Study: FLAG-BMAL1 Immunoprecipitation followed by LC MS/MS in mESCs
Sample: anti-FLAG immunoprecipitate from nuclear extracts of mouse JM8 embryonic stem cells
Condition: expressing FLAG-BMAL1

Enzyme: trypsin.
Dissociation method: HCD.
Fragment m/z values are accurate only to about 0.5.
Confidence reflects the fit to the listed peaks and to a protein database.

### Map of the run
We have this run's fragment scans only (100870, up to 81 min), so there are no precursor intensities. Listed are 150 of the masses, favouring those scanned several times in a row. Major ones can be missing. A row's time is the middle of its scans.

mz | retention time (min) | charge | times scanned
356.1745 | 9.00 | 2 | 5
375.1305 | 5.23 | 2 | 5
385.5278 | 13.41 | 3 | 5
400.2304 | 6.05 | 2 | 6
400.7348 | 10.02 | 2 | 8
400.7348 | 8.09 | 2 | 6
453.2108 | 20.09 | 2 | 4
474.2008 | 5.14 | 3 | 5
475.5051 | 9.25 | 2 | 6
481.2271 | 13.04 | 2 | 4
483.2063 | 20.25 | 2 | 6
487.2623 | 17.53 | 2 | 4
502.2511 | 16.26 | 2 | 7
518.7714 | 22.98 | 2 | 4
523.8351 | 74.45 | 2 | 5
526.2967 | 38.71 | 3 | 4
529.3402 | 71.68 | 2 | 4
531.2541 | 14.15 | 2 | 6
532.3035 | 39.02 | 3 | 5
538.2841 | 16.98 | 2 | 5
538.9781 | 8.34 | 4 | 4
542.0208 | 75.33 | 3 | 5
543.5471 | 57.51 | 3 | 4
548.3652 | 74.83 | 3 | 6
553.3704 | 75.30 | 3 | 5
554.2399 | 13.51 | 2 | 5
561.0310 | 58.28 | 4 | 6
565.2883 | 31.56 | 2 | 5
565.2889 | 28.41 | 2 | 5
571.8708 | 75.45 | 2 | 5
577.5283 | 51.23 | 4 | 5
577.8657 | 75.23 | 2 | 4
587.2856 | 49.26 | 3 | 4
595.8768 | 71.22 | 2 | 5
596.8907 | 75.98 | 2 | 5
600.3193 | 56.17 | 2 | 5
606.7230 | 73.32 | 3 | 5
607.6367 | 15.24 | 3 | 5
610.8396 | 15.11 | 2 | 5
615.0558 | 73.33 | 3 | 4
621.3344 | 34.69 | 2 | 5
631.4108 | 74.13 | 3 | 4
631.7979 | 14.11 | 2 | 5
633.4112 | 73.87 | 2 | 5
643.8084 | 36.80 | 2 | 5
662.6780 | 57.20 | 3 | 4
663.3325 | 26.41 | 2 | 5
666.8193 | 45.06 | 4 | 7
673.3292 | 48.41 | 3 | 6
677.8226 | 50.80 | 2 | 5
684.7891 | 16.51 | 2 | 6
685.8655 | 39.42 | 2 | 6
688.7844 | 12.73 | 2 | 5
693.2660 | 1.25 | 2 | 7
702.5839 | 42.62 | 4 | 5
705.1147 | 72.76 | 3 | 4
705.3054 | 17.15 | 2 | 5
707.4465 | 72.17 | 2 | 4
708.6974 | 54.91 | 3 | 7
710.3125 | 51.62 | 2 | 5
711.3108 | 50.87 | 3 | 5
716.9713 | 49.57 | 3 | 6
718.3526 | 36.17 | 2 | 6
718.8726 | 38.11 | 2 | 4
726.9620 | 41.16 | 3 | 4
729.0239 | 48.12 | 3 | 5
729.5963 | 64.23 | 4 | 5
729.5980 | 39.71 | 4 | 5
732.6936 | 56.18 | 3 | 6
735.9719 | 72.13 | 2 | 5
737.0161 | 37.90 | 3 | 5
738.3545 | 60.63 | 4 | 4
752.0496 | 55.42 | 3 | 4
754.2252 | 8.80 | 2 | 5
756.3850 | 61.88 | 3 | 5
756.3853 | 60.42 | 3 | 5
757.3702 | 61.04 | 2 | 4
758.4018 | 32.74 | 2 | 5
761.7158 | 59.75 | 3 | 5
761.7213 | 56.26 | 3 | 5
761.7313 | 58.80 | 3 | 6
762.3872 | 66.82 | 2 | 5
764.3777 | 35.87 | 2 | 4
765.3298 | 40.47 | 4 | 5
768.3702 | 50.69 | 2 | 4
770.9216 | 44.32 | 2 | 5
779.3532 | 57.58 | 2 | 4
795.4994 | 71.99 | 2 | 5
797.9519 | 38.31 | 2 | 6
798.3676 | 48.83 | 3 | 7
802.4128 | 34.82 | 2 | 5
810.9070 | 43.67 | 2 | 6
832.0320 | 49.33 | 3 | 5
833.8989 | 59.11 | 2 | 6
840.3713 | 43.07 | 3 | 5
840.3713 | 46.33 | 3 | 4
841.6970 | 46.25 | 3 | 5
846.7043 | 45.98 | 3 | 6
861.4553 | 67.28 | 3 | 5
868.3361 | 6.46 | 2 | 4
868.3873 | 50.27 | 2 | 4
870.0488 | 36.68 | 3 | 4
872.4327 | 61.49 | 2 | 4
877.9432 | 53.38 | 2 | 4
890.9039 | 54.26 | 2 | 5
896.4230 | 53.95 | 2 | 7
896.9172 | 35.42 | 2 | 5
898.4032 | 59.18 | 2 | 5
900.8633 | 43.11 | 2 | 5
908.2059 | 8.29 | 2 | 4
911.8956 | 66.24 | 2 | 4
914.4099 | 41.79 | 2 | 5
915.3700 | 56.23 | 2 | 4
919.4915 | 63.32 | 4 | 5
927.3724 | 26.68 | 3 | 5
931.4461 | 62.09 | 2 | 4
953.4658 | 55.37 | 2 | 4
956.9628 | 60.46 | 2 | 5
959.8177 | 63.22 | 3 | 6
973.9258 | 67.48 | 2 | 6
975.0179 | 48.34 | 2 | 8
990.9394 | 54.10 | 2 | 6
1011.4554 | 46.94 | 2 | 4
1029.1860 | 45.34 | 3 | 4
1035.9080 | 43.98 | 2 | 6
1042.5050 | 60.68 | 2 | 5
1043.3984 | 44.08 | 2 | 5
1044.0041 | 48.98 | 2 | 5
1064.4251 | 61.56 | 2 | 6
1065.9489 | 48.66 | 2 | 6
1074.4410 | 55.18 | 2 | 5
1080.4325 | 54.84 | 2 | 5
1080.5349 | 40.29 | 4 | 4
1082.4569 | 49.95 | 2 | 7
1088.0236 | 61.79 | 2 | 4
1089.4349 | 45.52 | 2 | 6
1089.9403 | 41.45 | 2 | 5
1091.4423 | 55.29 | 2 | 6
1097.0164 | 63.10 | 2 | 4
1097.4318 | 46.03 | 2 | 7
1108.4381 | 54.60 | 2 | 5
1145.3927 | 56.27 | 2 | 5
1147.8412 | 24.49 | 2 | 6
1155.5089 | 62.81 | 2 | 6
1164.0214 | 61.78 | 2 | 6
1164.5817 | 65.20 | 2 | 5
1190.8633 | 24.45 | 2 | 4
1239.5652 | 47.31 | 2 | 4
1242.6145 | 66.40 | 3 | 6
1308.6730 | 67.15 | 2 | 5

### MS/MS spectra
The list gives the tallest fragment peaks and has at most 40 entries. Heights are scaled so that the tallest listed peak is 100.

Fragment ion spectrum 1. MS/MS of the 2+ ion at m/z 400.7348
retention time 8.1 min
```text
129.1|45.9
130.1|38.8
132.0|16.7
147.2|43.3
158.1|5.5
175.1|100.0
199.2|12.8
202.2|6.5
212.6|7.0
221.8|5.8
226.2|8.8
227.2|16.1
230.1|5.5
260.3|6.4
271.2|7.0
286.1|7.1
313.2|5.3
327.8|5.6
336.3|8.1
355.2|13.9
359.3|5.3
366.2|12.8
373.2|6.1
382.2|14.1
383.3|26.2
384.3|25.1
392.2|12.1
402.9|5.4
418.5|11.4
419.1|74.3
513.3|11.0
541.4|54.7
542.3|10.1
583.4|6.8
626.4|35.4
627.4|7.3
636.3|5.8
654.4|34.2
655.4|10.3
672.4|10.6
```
Identified fragments:
* 147.2 = y1 +K
* 260.3 = y2 +L
* 336.3 = y6++
* 286.1 = b2 +ER
* 373.2 = b3 +S
* 541.4 = b5 +PA
* 654.4 = b6 +L
* 129.1 = y1-H2O
* 313.2 = y3-H2O
* 355.2 = b3-H2O
* 636.3 = b6-H2O
* 513.3 = a5
* 542.3 = b5 isotope
* 655.4 = b6 isotope
Leading candidate: ERSPALK
Posterior probability: 0.95
Alternatives: -
Source protein: Thyroid hormone receptor-associated protein 3 (Thrap3, Q569Z6)

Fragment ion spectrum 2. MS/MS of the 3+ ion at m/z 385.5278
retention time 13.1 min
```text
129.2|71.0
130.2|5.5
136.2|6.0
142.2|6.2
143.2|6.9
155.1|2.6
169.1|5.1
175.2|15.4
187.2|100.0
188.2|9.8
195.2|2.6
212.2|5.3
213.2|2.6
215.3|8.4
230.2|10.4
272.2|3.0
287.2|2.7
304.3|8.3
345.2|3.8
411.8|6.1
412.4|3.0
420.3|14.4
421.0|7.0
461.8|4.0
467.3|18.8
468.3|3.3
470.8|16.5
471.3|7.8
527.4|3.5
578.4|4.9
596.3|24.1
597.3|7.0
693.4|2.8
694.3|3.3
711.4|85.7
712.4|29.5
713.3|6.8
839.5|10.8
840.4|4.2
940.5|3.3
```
Identified fragments:
* 175.2 = y1 +R
* 304.3 = y2 +E
* 467.3 = y3 +Y
* 596.3 = y4 +E
* 711.4 = y5 +D
* 839.5 = y6 +K
* 420.3 = y6++
* 940.5 = y7 +T
* 470.8 = y7++
* 527.4 = y8++ +L
* 215.3 = b2 +TL
* 287.2 = y2-NH3
* 578.4 = y4-H2O
* 693.4 = y5-H2O
* 694.3 = y5-NH3
* 461.8 = y7-H2O++
* 187.2 = a2
* 136.2 = Imm-Y
* 468.3 = y3 isotope
* 597.3 = y4 isotope
* 712.4 = y5 isotope
* 840.4 = y6 isotope
Leading candidate: TLTKDEYER
Posterior probability: 0.99
Alternatives: -
Source protein: IgE L chain kappa (A0A0D5ZY64)

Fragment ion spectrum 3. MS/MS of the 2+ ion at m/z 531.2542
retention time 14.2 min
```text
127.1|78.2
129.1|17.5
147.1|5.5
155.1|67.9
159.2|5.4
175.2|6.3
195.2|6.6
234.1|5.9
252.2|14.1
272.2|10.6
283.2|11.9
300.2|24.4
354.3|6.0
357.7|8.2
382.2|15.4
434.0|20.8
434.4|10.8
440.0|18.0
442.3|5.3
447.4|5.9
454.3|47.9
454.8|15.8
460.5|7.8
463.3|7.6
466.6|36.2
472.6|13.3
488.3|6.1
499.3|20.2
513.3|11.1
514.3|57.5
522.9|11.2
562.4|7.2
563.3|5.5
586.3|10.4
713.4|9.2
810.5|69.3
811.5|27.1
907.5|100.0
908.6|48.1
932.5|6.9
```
Identified fragments:
* 175.2 = y1 +R
* 463.3 = y5
* 810.5 = y8 +PSY
* 907.5 = y9 +P
* 454.3 = y9++
* 155.1 = b2 +GP
* 252.2 = b3 +P
* 234.1 = b3-H2O
* 127.1 = a2
* 713.4 = y7 or b8
* 811.5 = y8 isotope
* 908.6 = y9 isotope
Leading candidate: GPPPSYGGSSR
Posterior probability: 0.99
Alternatives: -
Source protein: RNA binding motif protein, X-linked-like-1 (Rbmxl1, Q91VM5) (or a close relative)

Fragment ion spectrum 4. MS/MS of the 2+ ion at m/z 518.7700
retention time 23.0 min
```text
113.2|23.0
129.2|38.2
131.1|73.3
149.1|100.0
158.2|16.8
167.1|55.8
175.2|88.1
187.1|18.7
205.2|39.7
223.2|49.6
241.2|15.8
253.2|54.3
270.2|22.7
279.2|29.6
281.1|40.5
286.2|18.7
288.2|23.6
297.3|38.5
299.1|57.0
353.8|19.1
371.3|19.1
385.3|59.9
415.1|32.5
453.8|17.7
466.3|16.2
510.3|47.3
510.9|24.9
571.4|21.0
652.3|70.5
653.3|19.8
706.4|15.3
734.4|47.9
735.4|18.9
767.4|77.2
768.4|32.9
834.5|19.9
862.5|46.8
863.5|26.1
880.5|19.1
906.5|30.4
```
Identified fragments:
* 175.2 = y1 +R
* 466.3 = y3 +YQ
* 652.3 = y4 +W
* 767.4 = y5 +D
* 270.2 = b2 +IR
* 385.3 = b3 +D
* 571.4 = b4 +W
* 734.4 = b5 +Y
* 862.5 = b6 +Q
* 158.2 = y1-NH3
* 253.2 = b2-NH3
* 706.4 = a5
* 834.5 = a6
* 286.2 = y2-NH3 or b4++
* 653.3 = y4 isotope
* 735.4 = b5 isotope
* 768.4 = y5 isotope
* 863.5 = b6 isotope
Leading candidate: IRDWYQR
Posterior probability: 0.98
Alternatives: -
Source protein: Keratin, type I cytoskeletal 14 (KRT14, P02533, Homo sapiens) (or a close relative), a common contaminant

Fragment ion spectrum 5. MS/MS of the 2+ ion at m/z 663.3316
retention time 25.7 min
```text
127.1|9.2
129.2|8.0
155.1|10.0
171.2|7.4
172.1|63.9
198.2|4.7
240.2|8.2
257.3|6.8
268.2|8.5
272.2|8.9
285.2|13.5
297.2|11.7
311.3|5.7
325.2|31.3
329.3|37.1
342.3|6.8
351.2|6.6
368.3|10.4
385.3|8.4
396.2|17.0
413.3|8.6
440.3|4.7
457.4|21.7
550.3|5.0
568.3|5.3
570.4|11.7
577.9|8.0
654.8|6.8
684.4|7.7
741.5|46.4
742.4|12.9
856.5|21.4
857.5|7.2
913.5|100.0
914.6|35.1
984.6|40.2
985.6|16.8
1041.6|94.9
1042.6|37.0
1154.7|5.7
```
Identified fragments:
* 272.2 = y2 +PR
* 329.3 = y3 +G
* 856.5 = y9
* 984.6 = y10 +Q
* 1041.6 = y11 +G
* 1154.7 = y12 +L
* 577.9 = y12++
* 172.1 = b3 +GGG
* 285.2 = b4 +L
* 342.3 = b5 +G
* 311.3 = y3-H2O
* 155.1 = b3-NH3
* 268.2 = b4-NH3
* 257.3 = a4
* 857.5 = y9 isotope
* 985.6 = y10 isotope
* 1042.6 = y11 isotope
Leading candidate: GGGLGQGVQGDAGPR
Posterior probability: 0.85
Alternatives: something else (0.15)
Source protein: WW domain-containing protein (Yap1, Q3U046)

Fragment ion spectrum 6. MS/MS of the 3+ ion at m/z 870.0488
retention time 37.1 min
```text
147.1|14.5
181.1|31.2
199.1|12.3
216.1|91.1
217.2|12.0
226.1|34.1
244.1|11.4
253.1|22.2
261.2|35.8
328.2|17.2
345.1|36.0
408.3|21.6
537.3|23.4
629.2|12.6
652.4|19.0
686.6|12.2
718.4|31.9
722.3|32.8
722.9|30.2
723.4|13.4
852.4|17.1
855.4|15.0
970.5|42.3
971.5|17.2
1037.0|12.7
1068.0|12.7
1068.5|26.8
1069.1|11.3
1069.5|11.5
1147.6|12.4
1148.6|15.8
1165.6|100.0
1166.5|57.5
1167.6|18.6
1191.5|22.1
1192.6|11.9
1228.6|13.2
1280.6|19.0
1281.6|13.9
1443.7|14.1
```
Identified fragments:
* 147.1 = y1 +K
* 261.2 = y2 +N
* 408.3 = y3 +F
* 537.3 = y4 +E
* 652.4 = y5 +D
* 852.4 = y7 +SI
* 1068.5 = y9 +SE
* 1165.6 = y10 +P
* 1280.6 = y11 +D
* 1068.0 = y18++
* 216.1 = b2 +SQ
* 345.1 = b3 +E
* 1191.5 = b10
* 1443.7 = b12 +HD
* 722.3 = b12++
* 244.1 = y2-NH3
* 1147.6 = y10-H2O
* 1148.6 = y10-NH3
* 199.1 = b2-NH3
* 328.2 = b3-NH3
* 1166.5 = y10 isotope
* 1192.6 = b10 isotope
* 1281.6 = y11 isotope
Leading candidate: SQEEPKDTFEHDPSESIDEFNK
Posterior probability: 0.99
Alternatives: -
Source protein: Bcl-2-associated transcription factor 1 (Bclaf1, Q8K019)

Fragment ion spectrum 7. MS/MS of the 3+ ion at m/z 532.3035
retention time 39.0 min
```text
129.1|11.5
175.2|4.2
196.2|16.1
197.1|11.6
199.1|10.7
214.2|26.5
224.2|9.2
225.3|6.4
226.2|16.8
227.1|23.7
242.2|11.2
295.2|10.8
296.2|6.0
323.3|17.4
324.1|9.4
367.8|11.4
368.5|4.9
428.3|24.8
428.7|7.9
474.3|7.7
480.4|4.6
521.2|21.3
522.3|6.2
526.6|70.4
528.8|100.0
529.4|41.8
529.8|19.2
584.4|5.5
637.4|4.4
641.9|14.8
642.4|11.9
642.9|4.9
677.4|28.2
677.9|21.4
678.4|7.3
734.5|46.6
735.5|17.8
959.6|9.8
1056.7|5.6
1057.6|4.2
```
Identified fragments:
* 175.2 = y1 +R
* 474.3 = y4 +SLV
* 637.4 = y5 +Y
* 734.5 = y6 +P
* 959.6 = y8 +PK
* 1056.7 = y9 +P
* 528.8 = y9++
* 641.9 = y11++ +PE
* 428.3 = y11+++
* 677.4 = y12++ +A
* 242.2 = b2 +QI
* 584.4 = y10-H2O++
* 224.2 = b2-H2O
* 295.2 = b3-H2O
* 521.2 = b5-H2O
* 214.2 = a2
* 526.6 = parent-H2O+++
* 735.5 = y6 isotope
* 1057.6 = y9 isotope
Leading candidate: QIAPEPPKPYSLVR
Posterior probability: 0.99
Alternatives: -
Source protein: Serine/arginine repetitive matrix protein 2 (Srrm2, Q8BTI8)

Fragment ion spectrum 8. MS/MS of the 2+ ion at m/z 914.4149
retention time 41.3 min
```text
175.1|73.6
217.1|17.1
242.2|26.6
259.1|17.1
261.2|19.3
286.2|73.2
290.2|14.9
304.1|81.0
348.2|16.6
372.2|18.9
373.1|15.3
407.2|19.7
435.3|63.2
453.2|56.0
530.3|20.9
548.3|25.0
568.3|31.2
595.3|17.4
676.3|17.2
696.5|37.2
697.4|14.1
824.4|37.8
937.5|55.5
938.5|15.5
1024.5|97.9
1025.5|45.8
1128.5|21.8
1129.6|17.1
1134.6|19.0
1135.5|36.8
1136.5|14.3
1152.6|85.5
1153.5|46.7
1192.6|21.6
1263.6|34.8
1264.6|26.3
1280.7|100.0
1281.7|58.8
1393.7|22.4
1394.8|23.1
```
Identified fragments:
* 290.2 = y2 +DR
* 453.2 = y3 +Y
* 568.3 = y4 +D
* 696.5 = y5 +Q
* 824.4 = y6 +Q
* 937.5 = y7 +L
* 1024.5 = y8 +S
* 1152.6 = y9 +Q
* 1280.7 = y10 +Q
* 1393.7 = y11 +L
* 304.1 = b3 +SSE
* 435.3 = b4 +M
* 548.3 = b5 +L
* 676.3 = b6 +Q
* 1134.6 = y9-H2O
* 1135.5 = y9-NH3
* 1263.6 = y10-NH3
* 286.2 = b3-H2O
* 530.3 = b5-H2O
* 407.2 = a4
* 175.1 = y1 or b2
* 938.5 = y7 isotope
* 1025.5 = y8 isotope
* 1136.5 = y9-NH3 isotope
* 1153.5 = y9 isotope
* 1264.6 = y10-NH3 isotope
* 1281.7 = y10 isotope
* 1394.8 = y11 isotope
Leading candidate: SSEMLQQSLQQDYDR
Posterior probability: 0.99
Alternatives: -
Source protein: Lysine-rich nucleolar protein 1 (Knop1, Q9Z2Q2)

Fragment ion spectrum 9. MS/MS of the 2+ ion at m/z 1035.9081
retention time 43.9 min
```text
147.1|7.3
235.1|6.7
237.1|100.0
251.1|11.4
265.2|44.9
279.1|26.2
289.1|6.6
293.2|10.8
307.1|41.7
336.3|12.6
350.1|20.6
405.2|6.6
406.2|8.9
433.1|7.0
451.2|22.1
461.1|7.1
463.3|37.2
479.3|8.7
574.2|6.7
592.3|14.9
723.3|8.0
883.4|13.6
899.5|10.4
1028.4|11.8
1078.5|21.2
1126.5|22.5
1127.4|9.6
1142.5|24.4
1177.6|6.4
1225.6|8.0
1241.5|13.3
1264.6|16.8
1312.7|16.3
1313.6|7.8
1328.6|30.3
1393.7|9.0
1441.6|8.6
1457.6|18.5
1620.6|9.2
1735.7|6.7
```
Identified fragments:
* 147.1 = y1 +K
* 307.1 = y2 +C(+57.02)
* 406.2 = y3 +V
* 463.3 = y4 +G
* 592.3 = y5 +E
* 899.5 = y7 +C(+57.02)M(+15.99)
* 1028.4 = y8 +E
* 1142.5 = y9 +N
* 1241.5 = y10 +V
* 1328.6 = y11 +S
* 1457.6 = y12 +E
* 1620.6 = y13 +Y
* 1735.7 = y14 +D
* 265.2 = b2 +TY
* 336.3 = b3 +A
* 451.2 = b4 +D
* 289.1 = y2-H2O
* 574.2 = y5-H2O
* 433.1 = b4-H2O
* 237.1 = a2
Leading candidate: TYADYESVNEC(+57.02)M(+15.99)EGVC(+57.02)K
Posterior probability: 0.99
Alternatives: -
Source protein: Enhancer of rudimentary homolog (Erh, P84089)

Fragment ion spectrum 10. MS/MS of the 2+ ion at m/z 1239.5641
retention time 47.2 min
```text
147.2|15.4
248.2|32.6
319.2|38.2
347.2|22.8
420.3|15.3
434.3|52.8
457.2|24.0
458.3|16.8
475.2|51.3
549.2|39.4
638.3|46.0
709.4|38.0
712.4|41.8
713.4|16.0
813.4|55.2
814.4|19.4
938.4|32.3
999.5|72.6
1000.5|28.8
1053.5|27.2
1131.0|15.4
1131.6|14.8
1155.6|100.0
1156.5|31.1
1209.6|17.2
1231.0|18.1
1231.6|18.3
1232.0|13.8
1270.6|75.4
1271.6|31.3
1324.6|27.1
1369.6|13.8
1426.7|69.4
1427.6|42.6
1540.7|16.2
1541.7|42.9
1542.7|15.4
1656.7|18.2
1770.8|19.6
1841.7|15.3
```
Identified fragments:
* 147.2 = y1 +K
* 248.2 = y2 +T
* 434.3 = y4 +DA
* 549.2 = y5 +D
* 712.4 = y6 +Y
* 813.4 = y7 +T
* 999.5 = y8 +W
* 1155.6 = y10 +GV
* 1270.6 = y11 +D
* 1369.6 = y12 +V
* 1426.7 = y13 +G
* 1540.7 = y14 +N
* 1131.0 = y20++
* 347.2 = b3 +AFK
* 475.2 = b4 +Q
* 638.3 = b5 +Y
* 709.4 = b6 +A
* 938.4 = b8 +ND
* 457.2 = b4-H2O
* 319.2 = y3 or a3
* 713.4 = y6 isotope
* 814.4 = y7 isotope
* 1000.5 = y8 isotope
* 1156.5 = y10 isotope
* 1271.6 = y11 isotope
* 1427.6 = y13 isotope
Leading candidate: AFKQYANDNGVDGVWTYDDATK
Posterior probability: 0.99
Alternatives: -
Source protein: Immunoglobulin G-binding protein G (spg, P06654, Streptococcus sp.), a common contaminant

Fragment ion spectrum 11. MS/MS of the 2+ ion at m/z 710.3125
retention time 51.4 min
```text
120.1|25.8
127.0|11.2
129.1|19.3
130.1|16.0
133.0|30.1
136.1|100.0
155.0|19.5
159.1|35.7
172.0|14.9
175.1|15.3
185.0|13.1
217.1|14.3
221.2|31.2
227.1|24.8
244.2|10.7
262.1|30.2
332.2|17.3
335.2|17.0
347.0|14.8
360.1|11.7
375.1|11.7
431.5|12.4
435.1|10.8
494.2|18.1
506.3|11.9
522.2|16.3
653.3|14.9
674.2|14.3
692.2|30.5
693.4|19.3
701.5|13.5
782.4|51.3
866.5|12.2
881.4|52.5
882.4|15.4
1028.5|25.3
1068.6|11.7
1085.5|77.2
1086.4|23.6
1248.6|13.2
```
Identified fragments:
* 175.1 = y1 +R
* 262.1 = y2 +S
* 506.3 = y4 +ED
* 653.3 = y5 +F
* 782.4 = y6 +E
* 881.4 = y7 +V
* 1028.5 = y8 +F
* 1085.5 = y9 +G
* 1248.6 = y10 +Y
* 172.0 = b2 +NG
* 335.2 = b3 +Y
* 244.2 = y2-H2O
* 360.1 = y3-NH3
* 155.0 = b2-NH3
* 375.1 = b4-NH3
* 522.2 = b5-NH3
* 701.5 = parent-H2O++
* 120.1 = Imm-F
* 136.1 = Imm-Y
* 882.4 = y7 isotope
* 1086.4 = y9 isotope
Leading candidate: NGYGFVEFEDSR
Posterior probability: 0.99
Alternatives: -
Source protein: Serine/arginine-rich splicing factor 6 (Srsf6, Q3TWW8)

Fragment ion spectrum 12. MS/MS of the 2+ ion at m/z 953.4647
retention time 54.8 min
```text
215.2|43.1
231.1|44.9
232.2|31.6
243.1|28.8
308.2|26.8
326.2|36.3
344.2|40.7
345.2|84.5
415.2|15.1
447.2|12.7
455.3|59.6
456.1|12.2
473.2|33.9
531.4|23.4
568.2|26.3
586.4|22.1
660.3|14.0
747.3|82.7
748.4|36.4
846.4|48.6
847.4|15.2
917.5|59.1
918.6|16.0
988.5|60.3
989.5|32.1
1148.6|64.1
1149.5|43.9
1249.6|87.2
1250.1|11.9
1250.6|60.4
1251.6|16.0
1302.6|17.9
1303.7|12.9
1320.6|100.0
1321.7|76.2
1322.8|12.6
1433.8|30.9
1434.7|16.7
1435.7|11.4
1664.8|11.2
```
Identified fragments:
* 232.2 = y2 +GR
* 345.2 = y3 +I
* 531.4 = y5 +AD
* 660.3 = y6 +E
* 747.3 = y7 +S
* 846.4 = y8 +V
* 917.5 = y9 +A
* 988.5 = y10 +A
* 1148.6 = y11 +C(+57.02)
* 1249.6 = y12 +T
* 1320.6 = y13 +A
* 1433.8 = y14 +L
* 243.1 = b2 +EI
* 344.2 = b3 +T
* 473.2 = b4 +E
* 586.4 = b5 +L
* 1302.6 = y13-H2O
* 326.2 = b3-H2O
* 455.3 = b4-H2O
* 568.2 = b5-H2O
* 215.2 = a2
* 456.1 = b4-H2O isotope
* 748.4 = y7 isotope
* 847.4 = y8 isotope
* 918.6 = y9 isotope
* 1149.5 = y11 isotope
* 1303.7 = y13-H2O isotope
* 1321.7 = y13 isotope
* 1434.7 = y14 isotope
Leading candidate: EITELATC(+57.02)AAVSEADIGR
Posterior probability: 0.99
Alternatives: -
Source protein: Protein SON (Son, Q9QX47)

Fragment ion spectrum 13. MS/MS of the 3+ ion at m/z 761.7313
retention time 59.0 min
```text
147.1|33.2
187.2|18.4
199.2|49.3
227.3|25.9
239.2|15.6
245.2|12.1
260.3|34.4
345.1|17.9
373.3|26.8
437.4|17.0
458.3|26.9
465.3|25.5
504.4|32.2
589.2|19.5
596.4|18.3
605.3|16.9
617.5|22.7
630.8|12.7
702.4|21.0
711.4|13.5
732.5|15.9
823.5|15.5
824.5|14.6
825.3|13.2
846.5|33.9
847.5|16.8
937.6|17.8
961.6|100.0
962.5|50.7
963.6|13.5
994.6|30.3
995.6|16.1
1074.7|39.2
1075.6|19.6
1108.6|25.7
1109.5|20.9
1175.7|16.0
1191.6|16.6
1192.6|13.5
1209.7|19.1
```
Identified fragments:
* 147.1 = y1 +K
* 260.3 = y2 +I
* 373.3 = y3 +L
* 187.2 = y3++
* 504.4 = y4 +M
* 617.5 = y5 +I
* 732.5 = y6 +D
* 846.5 = y7 +N
* 961.6 = y8 +D
* 1074.7 = y9 +L
* 1175.7 = y10 +T
* 227.3 = b2 +II
* 465.3 = b4 +TH
* 823.5 = b7 +PNF
* 937.6 = b8 +N
* 994.6 = b9 +G
* 1108.6 = b10 +N
* 1209.7 = b11 +T
* 605.3 = b11++
* 1191.6 = b11-H2O
* 596.4 = b11-H2O++
* 199.2 = a2
* 437.4 = a4
* 847.5 = y7 isotope
* 962.5 = y8 isotope
* 995.6 = b9 isotope
* 1075.6 = y9 isotope
* 1109.5 = b10 isotope
* 1192.6 = b11-H2O isotope
Leading candidate: IITHPNFNGNTLDNDIMLIK
Posterior probability: 0.99
Alternatives: -
Source protein: Trypsin (P00761, Sus scrofa), a common contaminant

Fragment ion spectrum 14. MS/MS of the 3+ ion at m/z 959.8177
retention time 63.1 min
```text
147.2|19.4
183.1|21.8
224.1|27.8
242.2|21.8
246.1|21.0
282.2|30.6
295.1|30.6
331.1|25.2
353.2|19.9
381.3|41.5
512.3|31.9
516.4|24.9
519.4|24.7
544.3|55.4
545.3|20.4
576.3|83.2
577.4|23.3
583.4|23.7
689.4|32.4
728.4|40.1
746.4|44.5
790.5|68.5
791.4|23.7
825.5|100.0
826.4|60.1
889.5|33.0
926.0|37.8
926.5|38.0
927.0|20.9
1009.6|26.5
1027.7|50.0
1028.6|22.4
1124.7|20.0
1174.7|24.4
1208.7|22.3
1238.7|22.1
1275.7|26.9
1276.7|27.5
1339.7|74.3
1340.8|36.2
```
Identified fragments:
* 147.2 = y1 +K
* 246.1 = y2 +V
* 519.4 = y4 +C(+57.02)L
* 576.3 = y5 +G
* 689.4 = y6 +L
* 790.5 = y7 +T
* 889.5 = y8 +V
* 1238.7 = y11 +N(+0.98)SM(+15.99)
* 926.0 = y18++
* 583.4 = b6
* 746.4 = b7 +Y
* 1027.7 = b10 +PLA
* 1124.7 = b11 +P
* 282.2 = b3-H2O
* 728.4 = b7-H2O
* 825.5 = b8-H2O
* 1339.7 = y12 or b14
* 577.4 = y5 isotope
* 791.4 = y7 isotope
* 826.4 = b8-H2O isotope
* 1028.6 = b10 isotope
Leading candidate: TTPPSVYPLAPGSAAQTN(+0.98)SM(+15.99)VTLGC(+57.02)LVK
Posterior probability: 0.80
Alternatives: something else (0.20)
Source protein: Ig gamma-1 chain C region, membrane-bound form (Ighg1, P01869), if the peptide is right

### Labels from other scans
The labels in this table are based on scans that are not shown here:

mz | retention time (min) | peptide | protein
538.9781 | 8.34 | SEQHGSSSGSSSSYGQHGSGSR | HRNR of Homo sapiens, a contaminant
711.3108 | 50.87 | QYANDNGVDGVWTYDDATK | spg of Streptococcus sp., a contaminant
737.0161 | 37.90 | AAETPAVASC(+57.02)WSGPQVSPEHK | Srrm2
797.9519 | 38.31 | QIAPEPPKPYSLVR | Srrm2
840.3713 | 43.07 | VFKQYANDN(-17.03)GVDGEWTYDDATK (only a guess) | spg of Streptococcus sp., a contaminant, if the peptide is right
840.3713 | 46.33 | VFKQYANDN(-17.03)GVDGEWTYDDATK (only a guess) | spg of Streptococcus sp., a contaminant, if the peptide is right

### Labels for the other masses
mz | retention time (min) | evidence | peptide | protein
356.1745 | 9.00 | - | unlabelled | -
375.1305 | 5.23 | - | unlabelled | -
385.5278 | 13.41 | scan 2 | TLTKDEYER | IgE L chain kappa (A0A0D5ZY64)
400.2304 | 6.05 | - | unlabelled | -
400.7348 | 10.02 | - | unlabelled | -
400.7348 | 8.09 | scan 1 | ERSPALK | Thrap3
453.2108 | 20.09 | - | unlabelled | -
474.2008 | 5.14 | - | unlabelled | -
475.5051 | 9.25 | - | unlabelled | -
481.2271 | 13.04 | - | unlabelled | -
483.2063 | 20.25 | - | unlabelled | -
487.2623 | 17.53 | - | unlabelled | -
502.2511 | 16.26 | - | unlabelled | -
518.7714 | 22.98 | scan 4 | IRDWYQR | KRT14 of Homo sapiens (or a close relative), a contaminant
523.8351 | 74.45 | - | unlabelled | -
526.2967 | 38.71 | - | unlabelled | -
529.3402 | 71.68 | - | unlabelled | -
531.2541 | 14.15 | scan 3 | GPPPSYGGSSR | Rbmxl1 (or a close relative)
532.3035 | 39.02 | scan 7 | QIAPEPPKPYSLVR | Srrm2
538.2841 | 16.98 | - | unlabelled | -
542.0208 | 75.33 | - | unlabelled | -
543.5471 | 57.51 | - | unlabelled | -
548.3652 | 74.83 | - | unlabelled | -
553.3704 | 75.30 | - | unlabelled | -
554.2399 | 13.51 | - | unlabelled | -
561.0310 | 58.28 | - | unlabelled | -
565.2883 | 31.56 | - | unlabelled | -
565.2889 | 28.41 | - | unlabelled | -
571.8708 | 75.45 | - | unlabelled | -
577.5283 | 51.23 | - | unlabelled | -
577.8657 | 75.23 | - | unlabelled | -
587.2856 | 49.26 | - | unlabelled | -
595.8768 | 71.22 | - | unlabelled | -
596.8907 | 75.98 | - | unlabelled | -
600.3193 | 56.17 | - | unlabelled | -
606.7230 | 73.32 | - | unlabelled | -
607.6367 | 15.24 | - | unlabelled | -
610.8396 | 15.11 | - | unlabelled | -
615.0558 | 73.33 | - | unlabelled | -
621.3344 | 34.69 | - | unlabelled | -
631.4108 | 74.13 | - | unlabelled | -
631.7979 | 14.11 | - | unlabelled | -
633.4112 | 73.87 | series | probably a PEG-type polymer or detergent, in a series 44.026 Da apart in neutral mass | -
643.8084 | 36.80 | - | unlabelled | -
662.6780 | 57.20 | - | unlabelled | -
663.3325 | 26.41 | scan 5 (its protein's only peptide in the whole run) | GGGLGQGVQGDAGPR | Yap1 (rests on one peptide)
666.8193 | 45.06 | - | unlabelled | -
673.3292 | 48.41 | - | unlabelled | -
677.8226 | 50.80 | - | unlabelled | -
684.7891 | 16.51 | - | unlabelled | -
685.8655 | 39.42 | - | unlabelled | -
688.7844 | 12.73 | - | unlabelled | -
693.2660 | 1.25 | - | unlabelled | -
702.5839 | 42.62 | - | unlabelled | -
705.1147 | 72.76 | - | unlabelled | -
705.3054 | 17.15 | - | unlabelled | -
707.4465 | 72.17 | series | probably a PEG-type polymer or detergent, in a series 44.026 Da apart in neutral mass | -
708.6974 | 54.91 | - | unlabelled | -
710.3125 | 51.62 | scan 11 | NGYGFVEFEDSR | Srsf6
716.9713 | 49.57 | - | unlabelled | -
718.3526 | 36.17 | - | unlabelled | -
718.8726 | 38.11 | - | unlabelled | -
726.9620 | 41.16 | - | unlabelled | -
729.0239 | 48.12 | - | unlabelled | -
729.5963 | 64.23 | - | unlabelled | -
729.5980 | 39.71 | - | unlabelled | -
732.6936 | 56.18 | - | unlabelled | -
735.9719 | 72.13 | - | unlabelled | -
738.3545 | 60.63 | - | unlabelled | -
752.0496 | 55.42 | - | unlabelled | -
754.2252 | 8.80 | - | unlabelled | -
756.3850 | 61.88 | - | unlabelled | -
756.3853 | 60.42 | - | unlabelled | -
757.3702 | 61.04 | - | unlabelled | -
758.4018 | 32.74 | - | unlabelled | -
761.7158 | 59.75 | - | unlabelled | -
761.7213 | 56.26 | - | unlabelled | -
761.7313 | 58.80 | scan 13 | IITHPNFNGNTLDNDIMLIK | Trypsin (P00761) of Sus scrofa, a contaminant
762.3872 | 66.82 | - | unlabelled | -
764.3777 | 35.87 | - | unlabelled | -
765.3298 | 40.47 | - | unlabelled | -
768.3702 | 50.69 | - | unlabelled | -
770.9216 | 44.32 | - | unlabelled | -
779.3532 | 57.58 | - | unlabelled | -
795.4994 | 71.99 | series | probably a PEG-type polymer or detergent, in a series 44.026 Da apart in neutral mass | -
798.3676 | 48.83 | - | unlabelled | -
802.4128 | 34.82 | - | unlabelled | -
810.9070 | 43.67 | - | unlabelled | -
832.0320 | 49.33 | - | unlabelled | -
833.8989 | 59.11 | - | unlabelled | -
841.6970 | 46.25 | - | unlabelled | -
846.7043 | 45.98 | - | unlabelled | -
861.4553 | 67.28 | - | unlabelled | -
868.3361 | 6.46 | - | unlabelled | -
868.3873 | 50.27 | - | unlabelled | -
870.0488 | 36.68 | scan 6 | SQEEPKDTFEHDPSESIDEFNK | Bclaf1
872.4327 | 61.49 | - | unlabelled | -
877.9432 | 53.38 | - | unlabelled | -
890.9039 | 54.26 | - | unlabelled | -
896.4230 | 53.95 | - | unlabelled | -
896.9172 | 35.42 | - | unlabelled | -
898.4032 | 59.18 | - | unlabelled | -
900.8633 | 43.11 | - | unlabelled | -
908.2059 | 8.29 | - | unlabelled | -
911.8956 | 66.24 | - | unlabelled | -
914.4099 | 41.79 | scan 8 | SSEMLQQSLQQDYDR | Knop1
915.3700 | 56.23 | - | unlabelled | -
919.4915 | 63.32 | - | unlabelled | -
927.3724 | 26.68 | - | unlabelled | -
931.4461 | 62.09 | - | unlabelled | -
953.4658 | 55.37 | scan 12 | EITELATC(+57.02)AAVSEADIGR | Son
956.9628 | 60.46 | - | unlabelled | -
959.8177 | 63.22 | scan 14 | TTPPSVYPLAPGSAAQTN(+0.98)SM(+15.99)VTLGC(+57.02)LVK (uncertain) | Ighg1, if the peptide is right
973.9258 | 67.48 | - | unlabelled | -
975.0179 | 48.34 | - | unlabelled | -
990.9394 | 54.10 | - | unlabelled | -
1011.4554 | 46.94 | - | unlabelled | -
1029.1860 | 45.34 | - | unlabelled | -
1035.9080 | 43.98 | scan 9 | TYADYESVNEC(+57.02)M(+15.99)EGVC(+57.02)K | Erh
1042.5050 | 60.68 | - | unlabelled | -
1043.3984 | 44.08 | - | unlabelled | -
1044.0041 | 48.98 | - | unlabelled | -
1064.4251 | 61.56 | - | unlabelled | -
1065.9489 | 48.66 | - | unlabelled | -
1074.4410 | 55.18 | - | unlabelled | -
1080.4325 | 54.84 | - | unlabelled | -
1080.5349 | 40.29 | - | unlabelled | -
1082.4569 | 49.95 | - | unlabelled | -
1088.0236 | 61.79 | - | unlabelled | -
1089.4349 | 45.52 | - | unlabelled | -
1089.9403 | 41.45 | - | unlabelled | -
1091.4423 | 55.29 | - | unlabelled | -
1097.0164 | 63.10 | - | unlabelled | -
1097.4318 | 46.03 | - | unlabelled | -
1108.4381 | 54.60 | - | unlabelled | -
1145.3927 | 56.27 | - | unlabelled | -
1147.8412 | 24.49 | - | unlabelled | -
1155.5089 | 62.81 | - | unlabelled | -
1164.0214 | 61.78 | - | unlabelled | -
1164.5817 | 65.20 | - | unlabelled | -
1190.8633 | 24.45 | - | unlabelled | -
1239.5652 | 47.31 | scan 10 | AFKQYANDNGVDGVWTYDDATK | spg of Streptococcus sp., a contaminant
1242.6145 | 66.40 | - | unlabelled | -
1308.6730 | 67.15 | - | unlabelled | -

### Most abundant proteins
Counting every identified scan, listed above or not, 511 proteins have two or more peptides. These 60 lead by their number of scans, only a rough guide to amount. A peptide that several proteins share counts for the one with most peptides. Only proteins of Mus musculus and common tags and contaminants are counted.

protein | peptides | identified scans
Serine/arginine repetitive matrix protein 2 (Srrm2, Q8BTI8) | 242 | 719
Ig gamma-1 chain C region, membrane-bound form (Ighg1, P01869) | 105 | 551
Immunoglobulin G-binding protein G (spg, P06654, Streptococcus sp.), a common contaminant | 84 | 338
IgE L chain kappa (A0A0D5ZY64) | 62 | 264
Trypsin (P00761, Sus scrofa), a common contaminant | 42 | 236
Keratin, type II cytoskeletal 1 (KRT1, P04264, Homo sapiens), a common contaminant | 83 | 233
Keratin, type I cytoskeletal 9 (KRT9, P35527, Homo sapiens), a common contaminant | 64 | 202
Heterogeneous nuclear ribonucleoprotein M (Hnrnpm, Q9D0E1) | 54 | 195
Bcl-2-associated transcription factor 1 (Bclaf1, Q8K019) | 78 | 184
Thyroid hormone receptor-associated protein 3 (Thrap3, Q569Z6) | 69 | 160
Keratin, type I cytoskeletal 10 (KRT10, P13645, Homo sapiens), a common contaminant | 66 | 137
Keratin, type II cytoskeletal 2 epidermal (KRT2, P35908, Homo sapiens), a common contaminant | 67 | 128
Protein SON (Son, Q9QX47) | 64 | 120
BCLAF1 and THRAP3 family member 3 (Bclaf3, A2AG58) | 46 | 98
Pre-mRNA-processing-splicing factor 8 (Prpf8, Q99PV0) | 70 | 91
Actin, cytoplasmic 2 (Actg1, P63260) | 32 | 91
U5 small nuclear ribonucleoprotein 200 kDa helicase (Snrnp200, Q6P4T2) | 57 | 85
Heterogeneous nuclear ribonucleoproteins C1/C2 (Hnrnpc, Q9Z204) | 24 | 75
Splicing factor 3B subunit 1 (Sf3b1, Q99NB9) | 44 | 72
Serine/arginine repetitive matrix protein 1 (Srrm1, Q52KI8) | 38 | 69
Pinin (Pnn, O35691) | 38 | 68
Transformer-2 protein homolog beta (Tra2b, P62996) | 36 | 66
Vimentin (Vim, P20152) | 40 | 63
Serine/arginine-rich splicing factor 1 (Srsf1, Q6PDM2) | 23 | 61
ATP-dependent RNA helicase A (Dhx9, O70133) | 38 | 60
Probable ATP-dependent RNA helicase DDX5 (Ddx5, Q61656) | 35 | 60
Heterogeneous nuclear ribonucleoprotein F (Hnrnpf, Q9Z2X1) | 20 | 59
ATP-dependent RNA helicase DHX15 (Dhx15, O35286) | 37 | 57
RNA-binding protein 14 (Rbm14, Q8C2Q3) | 31 | 57
Keratin, type II cytoskeletal 5 (KRT5, P13647, Homo sapiens), a common contaminant | 35 | 55
Serine/arginine-rich splicing factor 6 (Srsf6, Q3TWW8) | 21 | 55
Matrin-3 (Matr3, Q8K310) | 34 | 52
Cell division cycle 5-like protein (Cdc5l, Q6A068) | 36 | 51
RNA-binding protein Raly (Raly, Q64012) | 24 | 51
Keratin, type I cytoskeletal 14 (KRT14, P02533, Homo sapiens), a common contaminant | 30 | 50
Enhancer of rudimentary homolog (Erh, P84089) | 14 | 50
RNA binding motif protein, X-linked-like-1 (Rbmxl1, Q91VM5) | 26 | 47
Polyadenylate-binding protein 1 (Pabpc1, P29341) | 36 | 46
Apoptotic chromatin condensation inducer in the nucleus (Acin1, Q9JIX8) | 34 | 46
116 kDa U5 small nuclear ribonucleoprotein component (Eftud2, O08810) | 33 | 46
Histone H1.3 (H1-3, P43277) | 25 | 46
Nuclear mitotic apparatus protein 1 (Numa1, E9Q7G0) | 39 | 45
MICOS complex subunit Mic60 (Immt, Q8CAQ8) | 31 | 45
Heat shock cognate 71 kDa protein (Hspa8, P63017) | 28 | 44
Proliferation marker protein Ki-67 (Mki67, E9PVX6) | 37 | 42
Zinc finger CCCH domain-containing protein 14 (Zc3h14, Q8BJ05) | 24 | 42
Interleukin enhancer-binding factor 3 (Ilf3, Q9Z1X4) | 24 | 42
Large ribosomal subunit protein uL4 (Rpl4, Q9D8E6) | 23 | 40
Hornerin (HRNR, Q86YZ3, Homo sapiens), a common contaminant | 19 | 40
Scaffold attachment factor B2 (Safb2, Q80YR5) | 29 | 39
E3 ubiquitin-protein ligase RBBP6 (Rbbp6, P97868) | 29 | 38
Myosin-9 (Myh9, Q8VDD5) | 30 | 36
Basic helix-loop-helix ARNT-like protein 1 (Bmal1, Q9WTL8) | 23 | 36
Plectin (Plec, Q9QXS1) | 31 | 35
Pre-mRNA-processing factor 19 (Prpf19, Q99KP6) | 20 | 34
Serine/arginine-rich splicing factor 7 (Srsf7, Q8BL97) | 18 | 34
Serine/arginine-rich splicing factor 10 (Srsf10, Q9R0U0) | 14 | 34
Keratin, type II cytoskeletal 6A (KRT6A, P02538, Homo sapiens), a common contaminant | 22 | 33
Eukaryotic initiation factor 4A-III (Eif4a3, Q91VC3) | 17 | 33
Zinc finger protein 638 (Znf638, Q61464) | 27 | 32